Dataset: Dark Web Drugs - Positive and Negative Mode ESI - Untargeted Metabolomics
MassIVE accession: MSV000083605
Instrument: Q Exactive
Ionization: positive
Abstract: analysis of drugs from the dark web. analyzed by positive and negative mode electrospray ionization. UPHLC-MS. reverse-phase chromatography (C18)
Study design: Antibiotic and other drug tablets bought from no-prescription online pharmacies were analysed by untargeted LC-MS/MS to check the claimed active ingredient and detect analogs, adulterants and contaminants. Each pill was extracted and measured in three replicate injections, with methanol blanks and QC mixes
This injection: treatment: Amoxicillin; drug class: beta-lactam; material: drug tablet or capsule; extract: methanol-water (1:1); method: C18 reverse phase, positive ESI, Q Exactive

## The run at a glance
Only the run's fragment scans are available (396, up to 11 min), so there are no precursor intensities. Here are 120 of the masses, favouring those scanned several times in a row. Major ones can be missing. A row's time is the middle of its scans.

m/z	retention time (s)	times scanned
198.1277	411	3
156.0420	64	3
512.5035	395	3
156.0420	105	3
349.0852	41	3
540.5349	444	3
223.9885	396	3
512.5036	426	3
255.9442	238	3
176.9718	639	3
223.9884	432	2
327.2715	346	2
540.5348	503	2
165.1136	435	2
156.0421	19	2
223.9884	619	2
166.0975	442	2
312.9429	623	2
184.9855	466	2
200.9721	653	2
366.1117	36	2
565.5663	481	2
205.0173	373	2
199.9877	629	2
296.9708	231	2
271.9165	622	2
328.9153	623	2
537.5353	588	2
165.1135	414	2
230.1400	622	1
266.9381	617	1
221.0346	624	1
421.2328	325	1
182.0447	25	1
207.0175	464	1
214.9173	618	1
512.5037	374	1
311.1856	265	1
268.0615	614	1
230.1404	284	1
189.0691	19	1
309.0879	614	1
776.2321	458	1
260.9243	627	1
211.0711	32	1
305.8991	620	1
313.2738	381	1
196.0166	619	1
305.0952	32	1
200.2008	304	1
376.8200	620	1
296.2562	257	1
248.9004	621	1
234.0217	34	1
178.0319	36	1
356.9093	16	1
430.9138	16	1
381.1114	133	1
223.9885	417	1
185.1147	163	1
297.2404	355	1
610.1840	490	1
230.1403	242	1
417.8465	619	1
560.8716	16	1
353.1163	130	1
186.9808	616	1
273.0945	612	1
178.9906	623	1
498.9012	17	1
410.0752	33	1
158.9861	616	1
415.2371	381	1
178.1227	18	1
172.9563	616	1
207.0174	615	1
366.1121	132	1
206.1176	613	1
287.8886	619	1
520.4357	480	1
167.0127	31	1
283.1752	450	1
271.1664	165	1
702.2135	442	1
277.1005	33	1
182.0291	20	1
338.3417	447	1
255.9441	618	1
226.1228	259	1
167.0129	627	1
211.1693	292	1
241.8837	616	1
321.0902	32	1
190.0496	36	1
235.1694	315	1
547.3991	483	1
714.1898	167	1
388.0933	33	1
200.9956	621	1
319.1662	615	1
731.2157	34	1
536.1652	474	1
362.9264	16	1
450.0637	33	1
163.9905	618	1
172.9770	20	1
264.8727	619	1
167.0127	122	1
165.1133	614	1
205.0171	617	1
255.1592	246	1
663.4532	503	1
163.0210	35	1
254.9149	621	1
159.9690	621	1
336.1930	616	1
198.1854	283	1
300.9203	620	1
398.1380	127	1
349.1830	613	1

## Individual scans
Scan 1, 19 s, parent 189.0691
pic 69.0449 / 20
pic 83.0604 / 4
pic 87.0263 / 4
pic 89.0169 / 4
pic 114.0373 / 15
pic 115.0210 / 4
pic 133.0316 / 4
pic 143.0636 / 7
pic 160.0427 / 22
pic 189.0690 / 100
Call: C7H13N2O2S+; most likely C7H12N2O2S as [M+H]+. No structure assigned.
Assigned peaks:
  69.0449 C3H5N2+
  83.0604 C4H7N2+
  87.0263 C4H7S+
  89.0169 C2H5N2S+
  114.0373 C5H8NS+ (loss of C2H5NO2)
  115.0210 C5H7OS+ (loss of C2H6N2O)
  133.0316 C5H9O2S+ (loss of C2H4N2)
  143.0636 C6H11N2S+ (loss of CH2O2)
  160.0427 C6H10NO2S+ (loss of CH3N)
  189.0690 precursor

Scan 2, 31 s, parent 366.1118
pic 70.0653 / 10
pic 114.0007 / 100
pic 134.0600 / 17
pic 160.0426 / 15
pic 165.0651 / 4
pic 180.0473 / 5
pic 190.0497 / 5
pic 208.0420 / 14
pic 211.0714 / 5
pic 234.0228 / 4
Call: [M+H]+ of Amoxicillin (C16H19N3O5S); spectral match. CC1(C)SC2C(NC(=O)C(N)c3ccc(O)cc3)C(=O)N2C1C(=O)O.
Assigned peaks:
  70.0653 C4H8N+
  114.0007 C4H4NOS+
  134.0600 C8H8NO+
  160.0426 C6H10NO2S+
  165.0651 C8H9N2O2+
  180.0473 C9H10NOS+
  190.0497 C10H8NO3+
  208.0420 C10H10NO2S+
  211.0714 C9H11N2O4+
  234.0228 C11H8NO3S+

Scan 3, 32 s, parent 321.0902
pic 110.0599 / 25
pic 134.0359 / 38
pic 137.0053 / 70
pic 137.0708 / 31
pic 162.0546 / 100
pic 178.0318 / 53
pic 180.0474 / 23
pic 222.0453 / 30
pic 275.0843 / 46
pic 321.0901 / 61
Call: C15H17N2O4S+; most likely C15H16N2O4S as [M+H]+. No structure assigned.
Possible structures for C15H16N2O4S [M+H]+ (probability):
  6beta-[(p-hydroxybenzylidene)amino]penicillanic acid, CC1(C)SC2C(N=Cc3ccc(O)cc3)C(=O)N2C1C(=O)O (21%)
  C=C(C)C(C(=O)O)N1C(=O)C2NC(c3ccc(O)cc3)SC21 (in silico) (9%)
  other (70%)
Assigned peaks:
  110.0599 C6H8NO+
  134.0359 C8H6O2+•
  137.0053 C7H5OS+
  137.0708 C7H9N2O+
  162.0546 C9H8NO2+
  178.0318 C9H8NOS+
  180.0474 C9H10NOS+
  222.0453 C10H10N2O2S+•
  275.0843 C14H15N2O2S+ (loss of CH2O2)
  321.0901 precursor

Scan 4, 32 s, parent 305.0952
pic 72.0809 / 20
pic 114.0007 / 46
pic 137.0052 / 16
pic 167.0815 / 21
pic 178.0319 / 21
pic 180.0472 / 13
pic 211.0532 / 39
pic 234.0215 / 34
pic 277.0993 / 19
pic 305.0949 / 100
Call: C15H17N2O3S+; most likely C15H16N2O3S as [M+H]+. No structure assigned.
Assigned peaks:
  72.0809 C4H10N+
  114.0007 C4H4NOS+
  137.0052 C7H5OS+
  167.0815 C8H11N2O2+
  178.0319 C9H8NOS+
  180.0472 C9H10NOS+
  211.0532 C9H11N2O2S+ (loss of C6H6O)
  234.0215 C11H8NO3S+ (loss of C4H9N)
  277.0993 C14H17N2O2S+ (loss of CO)
  305.0949 precursor

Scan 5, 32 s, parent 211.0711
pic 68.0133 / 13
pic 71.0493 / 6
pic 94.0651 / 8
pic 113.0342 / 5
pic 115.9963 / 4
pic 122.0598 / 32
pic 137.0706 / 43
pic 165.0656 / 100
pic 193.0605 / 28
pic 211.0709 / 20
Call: C9H11N2O4+; most likely C9H10N2O4 as [M+H]+. No structure assigned.
Assigned peaks:
  68.0133 C3H2NO+
  71.0493 C4H7O+
  94.0651 C6H8N+
  113.0342 C4H5N2O2+ (loss of C5H6O2)
  122.0598 C7H8NO+ (loss of C2H3NO3)
  137.0706 C7H9N2O+ (loss of C2H2O3)
  165.0656 C8H9N2O2+ (loss of CH2O2)
  193.0605 C9H9N2O3+ (loss of H2O)
  211.0709 precursor

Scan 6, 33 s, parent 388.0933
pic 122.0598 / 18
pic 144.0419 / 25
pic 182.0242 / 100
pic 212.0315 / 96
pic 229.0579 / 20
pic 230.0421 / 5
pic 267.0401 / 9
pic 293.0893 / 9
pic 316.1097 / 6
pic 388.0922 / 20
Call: Comes out with scan 2, and together they fit one molecule, C16H19N3O5S, as [M+H]+ there and [M+Na]+ here. C16H19N3O5S, seen as [M+Na]+. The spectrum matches Amoxicillin, CC1(C)SC2C(NC(=O)C(N)c3ccc(O)cc3)C(=O)N2C1C(=O)O (MSI level 2).
Assigned peaks:
  122.0598 C7H8NO+
  144.0419 C7H7NNaO+
  212.0315 C10H7NNaO3+
  229.0579 C10H10N2NaO3+
  230.0421 C10H9NNaO4+
  293.0893 C15H14N2NaO3+ (loss of CH5NO2S)
  316.1097 C14H19N3NaO2S+ (loss of C2O3)
  388.0922 precursor

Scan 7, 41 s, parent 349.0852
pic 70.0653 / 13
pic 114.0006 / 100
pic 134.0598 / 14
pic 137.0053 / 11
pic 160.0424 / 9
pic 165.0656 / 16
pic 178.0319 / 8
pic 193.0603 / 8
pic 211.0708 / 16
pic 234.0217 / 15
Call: C16H17N2O5S+; most likely C16H16N2O5S as [M+H]+. No structure assigned.
Assigned peaks:
  70.0653 C4H8N+
  114.0006 C4H4NOS+
  134.0598 C8H8NO+
  137.0053 C7H5OS+
  160.0424 C6H10NO2S+
  165.0656 C8H9N2O2+
  178.0319 C9H8NOS+
  193.0603 C9H9N2O3+
  211.0708 C9H11N2O4+
  234.0217 C11H8NO3S+

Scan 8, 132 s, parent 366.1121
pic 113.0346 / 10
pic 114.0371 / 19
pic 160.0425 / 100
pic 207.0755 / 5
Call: C16H20N3O5S+; most likely C16H19N3O5S as [M+H]+. No structure assigned. Likely class: Peptidomimetics.
Possible structures for C16H19N3O5S [M+H]+ (probability):
  amoxicillin diketopiperazine, CC1(C)SC(C2NC(=O)C(c3ccc(O)cc3)NC2=O)NC1C(=O)O (18%)
  other (82%)
Assigned peaks:
  113.0346 C4H5N2O2+
  114.0371 C5H8NS+
  160.0425 C6H10NO2S+
  207.0755 C10H11N2O3+

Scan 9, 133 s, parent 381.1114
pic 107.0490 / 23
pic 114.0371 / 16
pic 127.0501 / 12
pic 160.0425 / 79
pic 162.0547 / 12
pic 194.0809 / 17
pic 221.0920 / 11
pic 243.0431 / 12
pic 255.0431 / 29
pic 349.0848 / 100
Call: C17H21N2O6S+; most likely C17H20N2O6S as [M+H]+. No structure assigned. Likely class: Peptidomimetics.
Possible structures for C17H20N2O6S [M+H]+ (probability):
  COC1(NC(=O)COc2ccccc2)C(=O)N2C(C(=O)O)C(C)(C)SC21 (14%)
  other (86%)
Assigned peaks:
  107.0490 C7H7O+
  114.0371 C5H8NS+
  127.0501 C5H7N2O2+
  160.0425 C6H10NO2S+
  162.0547 C9H8NO2+
  194.0809 C10H12NO3+
  221.0920 C11H13N2O3+
  243.0431 C9H11N2O4S+
  255.0431 C10H11N2O4S+
  349.0848 C16H17N2O5S+ (loss of CH4O)

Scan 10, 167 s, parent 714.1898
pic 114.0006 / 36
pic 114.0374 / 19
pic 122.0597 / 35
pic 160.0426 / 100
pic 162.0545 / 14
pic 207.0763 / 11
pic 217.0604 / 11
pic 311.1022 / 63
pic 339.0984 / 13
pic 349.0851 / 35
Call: C32H36N5O10S2+; most likely C32H35N5O10S2 as [M+H]+. No structure assigned.
Assigned peaks:
  114.0006 C4H4NOS+
  114.0374 C5H8NS+
  122.0597 C7H8NO+
  160.0426 C6H10NO2S+
  162.0545 C9H8NO2+
  207.0763 C10H11N2O3+

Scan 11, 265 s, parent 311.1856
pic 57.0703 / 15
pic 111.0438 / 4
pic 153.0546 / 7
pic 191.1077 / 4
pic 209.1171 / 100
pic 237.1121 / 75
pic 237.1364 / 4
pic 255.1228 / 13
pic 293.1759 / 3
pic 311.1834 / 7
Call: C17H27O5+; most likely C17H26O5 as [M+H]+. No structure assigned.
Assigned peaks:
  57.0703 C4H9+
  153.0546 C8H9O3+
  209.1171 C12H17O3+
  237.1121 C13H17O4+ (loss of C4H10O)
  255.1228 C13H19O5+ (loss of C4H8)
  311.1834 precursor

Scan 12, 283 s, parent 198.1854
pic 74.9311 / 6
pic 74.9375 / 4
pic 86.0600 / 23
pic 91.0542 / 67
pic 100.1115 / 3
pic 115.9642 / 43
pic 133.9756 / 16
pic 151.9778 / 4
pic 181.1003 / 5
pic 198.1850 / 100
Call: [M+H]+ of C12H23NO; best candidate, uncertain: N-Octyl-2-pyrrolidone, CCCCCCCCN1CCCC1=O.
Possible structures for C12H23NO [M+H]+ (probability):
  N-Octyl-2-pyrrolidone, CCCCCCCCN1CCCC1=O (68%)
  N-octylbut-2-enamide, CC=CC(=O)NCCCCCCCC (4%)
  other (28%)
Assigned peaks:
  86.0600 C4H8NO+
  91.0542 C7H7+
  100.1115 C6H14N+ (loss of C6H10O)
  198.1850 precursor

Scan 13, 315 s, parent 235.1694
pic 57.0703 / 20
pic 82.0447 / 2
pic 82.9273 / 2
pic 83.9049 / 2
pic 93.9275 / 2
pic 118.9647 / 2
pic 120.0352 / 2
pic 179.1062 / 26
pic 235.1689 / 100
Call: C15H23O2+; most likely C15H22O2 as [M+H]+. No structure assigned.
Possible structures for C15H22O2 [M+H]+ (probability):
  3,5-Ditert-butyl-4-hydroxybenzaldehyde, CC(C)(C)c1cc(C=O)cc(C(C)(C)C)c1O (46%)
  3,5-Di-tert-butylsalicylaldehyde, CC(C)(C)c1cc(C=O)c(O)c(C(C)(C)C)c1 (8%)
  1-(4-butoxyphenyl)pentan-1-one, CCCCOc1ccc(C(=O)CCCC)cc1 (4%)
  other (42%)
Assigned peaks:
  57.0703 C4H9+
  179.1062 C11H15O2+ (loss of C4H8)
  235.1689 precursor

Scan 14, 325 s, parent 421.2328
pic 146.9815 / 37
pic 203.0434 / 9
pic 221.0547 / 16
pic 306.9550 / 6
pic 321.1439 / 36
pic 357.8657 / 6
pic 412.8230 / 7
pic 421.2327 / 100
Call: C18H39NaO7P+; most likely C18H39O7P as [M+Na]+. No structure assigned.
Possible structures for C18H39O7P [M+Na]+ (probability):
  Tri(butoxyethyl)phosphate, CCCCOCCOP(=O)(OCCOCCCC)OCCOCCCC (17%)
  other (83%)
Assigned peaks:
  146.9815 C2H5NaO4P+
  203.0434 C6H13NaO4P+
  221.0547 C6H15NaO5P+
  321.1439 C12H27NaO6P+
  421.2327 precursor

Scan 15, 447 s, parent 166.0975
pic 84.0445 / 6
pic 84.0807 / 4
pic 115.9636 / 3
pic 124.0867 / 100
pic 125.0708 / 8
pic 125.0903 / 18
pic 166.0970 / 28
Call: C8H12N3O+; most likely C8H11N3O as [M+H]+. No structure assigned.
Possible structures for C8H11N3O [M+H]+ (probability):
  N-(4,6-dimethylpyrimidin-2-yl)acetamide, CC(=O)Nc1nc(C)cc(C)n1 (5%)
  N-(2,5-dimethylpyrimidin-4-yl)acetamide, CC(=O)Nc1nc(C)ncc1C (in silico) (5%)
  other (90%)
Assigned peaks:
  84.0445 C4H6NO+ (loss of C4H6N2)
  124.0867 C6H10N3+ (loss of C2H2O)
  125.0708 C6H9N2O+ (loss of C2H3N)
  166.0970 precursor

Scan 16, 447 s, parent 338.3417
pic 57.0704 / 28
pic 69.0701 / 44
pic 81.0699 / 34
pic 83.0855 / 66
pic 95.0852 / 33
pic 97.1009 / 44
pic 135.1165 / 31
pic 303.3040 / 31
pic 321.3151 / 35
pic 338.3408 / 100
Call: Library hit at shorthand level: FA 22:1 amide | C22H43NO | [M+H]+.
Assigned peaks:
  57.0704 C4H9+
  69.0701 C5H9+
  81.0699 C6H9+
  83.0855 C6H11+
  95.0852 C7H11+
  97.1009 C7H13+
  135.1165 C10H15+
  303.3040 C22H39+ (loss of H2O + NH3)
  321.3151 C22H41O+ (loss of NH3)
  338.3408 precursor

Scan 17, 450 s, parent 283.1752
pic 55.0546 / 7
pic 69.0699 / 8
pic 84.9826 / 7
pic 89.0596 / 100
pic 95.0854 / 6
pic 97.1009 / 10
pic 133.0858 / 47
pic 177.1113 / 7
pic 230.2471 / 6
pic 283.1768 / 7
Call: [M+H]+ of C12H26O7: Hexaethylene glycol, OCCOCCOCCOCCOCCOCCO.
Possible structures for C12H26O7 [M+H]+ (probability):
  Hexaethylene glycol, OCCOCCOCCOCCOCCOCCO (90%)
  other (10%)
Assigned peaks:
  55.0546 C4H7+
  69.0699 C5H9+
  89.0596 C4H9O2+
  95.0854 C7H11+
  97.1009 C7H13+
  133.0858 C6H13O3+
  177.1113 C8H17O4+
  283.1768 precursor

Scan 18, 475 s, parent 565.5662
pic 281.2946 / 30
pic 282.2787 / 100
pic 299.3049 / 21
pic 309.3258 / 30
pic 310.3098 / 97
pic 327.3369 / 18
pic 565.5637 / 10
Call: Likely N-[2-(hexadecanoylamino)ethyl]octadecanamide, CCCCCCCCCCCCCCCCCC(=O)NCCNC(=O)CCCCCCCCCCCCCCC or a close isomer (C36H72N2O2, [M+H]+). Likely class: Fatty Acyls.
Assigned peaks:
  281.2946 C18H37N2+
  282.2787 C18H36NO+
  299.3049 C18H39N2O+
  309.3258 C20H41N2+
  310.3098 C20H40NO+
  327.3369 C20H43N2O+
  565.5637 precursor

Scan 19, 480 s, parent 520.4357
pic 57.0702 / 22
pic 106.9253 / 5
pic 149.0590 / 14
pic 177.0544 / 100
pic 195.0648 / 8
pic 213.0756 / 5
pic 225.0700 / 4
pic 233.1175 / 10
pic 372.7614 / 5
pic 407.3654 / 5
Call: C32H58NO4+; most likely C32H54O4 as [M+NH4]+. No structure assigned.
Assigned peaks:
  57.0702 C4H9+
  149.0590 C9H9O2+
  177.0544 C10H9O3+
  195.0648 C10H11O4+
  233.1175 C14H17O3+
  407.3654 C30H47+

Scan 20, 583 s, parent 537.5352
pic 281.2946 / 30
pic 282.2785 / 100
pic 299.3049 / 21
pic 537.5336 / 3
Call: Likely N-[2-(hexadecanoylamino)ethyl]hexadecanamide, CCCCCCCCCCCCCCCC(=O)NCCNC(=O)CCCCCCCCCCCCCCC or a close isomer (C34H68N2O2, [M+H]+). Likely class: Fatty Acyls.
Assigned peaks:
  281.2946 C18H37N2+
  282.2785 C18H36NO+
  299.3049 C18H39N2O+
  537.5336 precursor

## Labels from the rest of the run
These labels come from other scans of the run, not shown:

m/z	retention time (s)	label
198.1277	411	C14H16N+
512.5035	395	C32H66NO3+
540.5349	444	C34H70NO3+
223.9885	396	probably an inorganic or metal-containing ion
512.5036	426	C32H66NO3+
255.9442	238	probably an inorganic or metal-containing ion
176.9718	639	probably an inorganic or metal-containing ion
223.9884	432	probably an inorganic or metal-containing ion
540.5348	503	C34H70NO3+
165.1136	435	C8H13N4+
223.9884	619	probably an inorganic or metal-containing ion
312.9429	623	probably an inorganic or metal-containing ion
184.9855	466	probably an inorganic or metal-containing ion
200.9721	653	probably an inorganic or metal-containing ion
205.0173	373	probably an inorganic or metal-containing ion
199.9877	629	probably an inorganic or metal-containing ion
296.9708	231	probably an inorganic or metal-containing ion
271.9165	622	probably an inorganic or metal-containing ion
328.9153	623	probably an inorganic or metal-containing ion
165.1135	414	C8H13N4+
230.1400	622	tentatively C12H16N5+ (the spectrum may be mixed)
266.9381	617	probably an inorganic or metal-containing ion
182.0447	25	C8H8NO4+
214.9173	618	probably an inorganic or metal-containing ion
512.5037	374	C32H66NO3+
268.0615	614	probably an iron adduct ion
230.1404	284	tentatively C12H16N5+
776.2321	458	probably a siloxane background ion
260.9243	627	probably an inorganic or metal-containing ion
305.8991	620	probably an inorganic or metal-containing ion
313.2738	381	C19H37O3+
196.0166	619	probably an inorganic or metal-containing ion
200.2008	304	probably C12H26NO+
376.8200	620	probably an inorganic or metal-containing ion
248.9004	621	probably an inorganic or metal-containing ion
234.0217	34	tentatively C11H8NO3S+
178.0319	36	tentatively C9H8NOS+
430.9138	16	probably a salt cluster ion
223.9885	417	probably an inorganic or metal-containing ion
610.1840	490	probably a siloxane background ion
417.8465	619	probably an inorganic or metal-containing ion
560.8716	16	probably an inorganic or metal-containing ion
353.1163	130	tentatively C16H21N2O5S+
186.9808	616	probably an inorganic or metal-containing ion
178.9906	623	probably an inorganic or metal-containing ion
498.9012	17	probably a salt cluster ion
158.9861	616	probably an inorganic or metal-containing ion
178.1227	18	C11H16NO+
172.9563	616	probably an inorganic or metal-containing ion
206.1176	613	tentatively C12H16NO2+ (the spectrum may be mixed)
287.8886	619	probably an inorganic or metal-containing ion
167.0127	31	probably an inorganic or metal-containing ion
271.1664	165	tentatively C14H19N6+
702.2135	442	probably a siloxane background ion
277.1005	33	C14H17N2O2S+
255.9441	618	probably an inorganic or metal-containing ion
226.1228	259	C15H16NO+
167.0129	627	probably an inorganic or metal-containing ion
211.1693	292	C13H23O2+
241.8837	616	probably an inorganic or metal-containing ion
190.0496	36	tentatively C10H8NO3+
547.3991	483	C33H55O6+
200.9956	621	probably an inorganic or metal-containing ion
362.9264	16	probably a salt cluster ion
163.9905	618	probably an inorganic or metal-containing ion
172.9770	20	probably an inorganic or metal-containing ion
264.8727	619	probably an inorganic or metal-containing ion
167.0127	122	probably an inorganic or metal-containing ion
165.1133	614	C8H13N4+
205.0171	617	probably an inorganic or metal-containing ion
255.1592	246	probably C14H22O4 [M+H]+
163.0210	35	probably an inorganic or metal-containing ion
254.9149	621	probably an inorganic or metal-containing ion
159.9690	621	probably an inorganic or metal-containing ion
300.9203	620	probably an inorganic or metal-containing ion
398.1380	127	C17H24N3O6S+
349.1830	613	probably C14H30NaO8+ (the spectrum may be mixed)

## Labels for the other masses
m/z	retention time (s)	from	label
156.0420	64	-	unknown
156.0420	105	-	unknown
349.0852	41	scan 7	probably C16H16N2O5S [M+H]+
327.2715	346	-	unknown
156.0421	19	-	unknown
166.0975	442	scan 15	probably C8H11N3O [M+H]+
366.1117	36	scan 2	putatively Amoxicillin, C16H19N3O5S [M+H]+
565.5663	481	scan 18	likely N-[2-(hexadecanoylamino)ethyl]octadecanamide or an isomer, C36H72N2O2 [M+H]+, usually a lab contaminant
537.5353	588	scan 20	likely N-[2-(hexadecanoylamino)ethyl]hexadecanamide or an isomer, C34H68N2O2 [M+H]+, usually a lab contaminant
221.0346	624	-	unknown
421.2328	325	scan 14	probably C18H39O7P [M+Na]+
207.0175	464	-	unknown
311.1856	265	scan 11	probably C17H26O5 [M+H]+
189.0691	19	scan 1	probably C7H12N2O2S [M+H]+
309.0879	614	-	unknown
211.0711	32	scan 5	probably C9H10N2O4 [M+H]+
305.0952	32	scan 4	probably C15H16N2O3S [M+H]+
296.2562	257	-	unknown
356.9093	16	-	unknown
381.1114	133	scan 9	probably C17H20N2O6S [M+H]+
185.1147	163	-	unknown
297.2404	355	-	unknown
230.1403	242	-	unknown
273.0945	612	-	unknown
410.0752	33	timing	probably [M+2Na-H]+ of the molecule that gives 366.1117 (putatively Amoxicillin)
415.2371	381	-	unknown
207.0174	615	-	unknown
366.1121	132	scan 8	probably C16H19N3O5S [M+H]+
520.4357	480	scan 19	probably C32H54O4 [M+NH4]+
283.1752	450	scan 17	Hexaethylene glycol, C12H26O7 [M+H]+, usually a lab contaminant
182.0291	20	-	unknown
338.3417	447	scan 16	putatively FA 22:1 amide, C22H43NO [M+H]+, usually a lab contaminant
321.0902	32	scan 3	probably C15H16N2O4S [M+H]+
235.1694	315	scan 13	probably C15H22O2 [M+H]+
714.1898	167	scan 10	probably C32H35N5O10S2 [M+H]+
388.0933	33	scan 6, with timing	probably [M+Na]+ of the molecule that gives 366.1117 (putatively Amoxicillin)
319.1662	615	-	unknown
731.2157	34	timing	probably [2M+H]+ of the molecule that gives 366.1117 (putatively Amoxicillin)
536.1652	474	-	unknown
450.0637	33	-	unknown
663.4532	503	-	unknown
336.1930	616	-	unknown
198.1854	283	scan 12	tentatively N-Octyl-2-pyrrolidone, C12H23NO [M+H]+, usually a lab contaminant

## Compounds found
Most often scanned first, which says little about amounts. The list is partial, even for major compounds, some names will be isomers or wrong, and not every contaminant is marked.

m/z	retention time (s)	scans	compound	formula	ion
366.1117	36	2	putatively Amoxicillin	C16H19N3O5S	[M+H]+
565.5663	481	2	likely N-[2-(hexadecanoylamino)ethyl]octadecanamide or an isomer, usually a lab contaminant	C36H72N2O2	[M+H]+
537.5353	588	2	likely N-[2-(hexadecanoylamino)ethyl]hexadecanamide or an isomer, usually a lab contaminant	C34H68N2O2	[M+H]+
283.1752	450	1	Hexaethylene glycol, usually a lab contaminant	C12H26O7	[M+H]+
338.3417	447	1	putatively FA 22:1 amide, usually a lab contaminant	C22H43NO	[M+H]+
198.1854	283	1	tentatively N-Octyl-2-pyrrolidone, usually a lab contaminant	C12H23NO	[M+H]+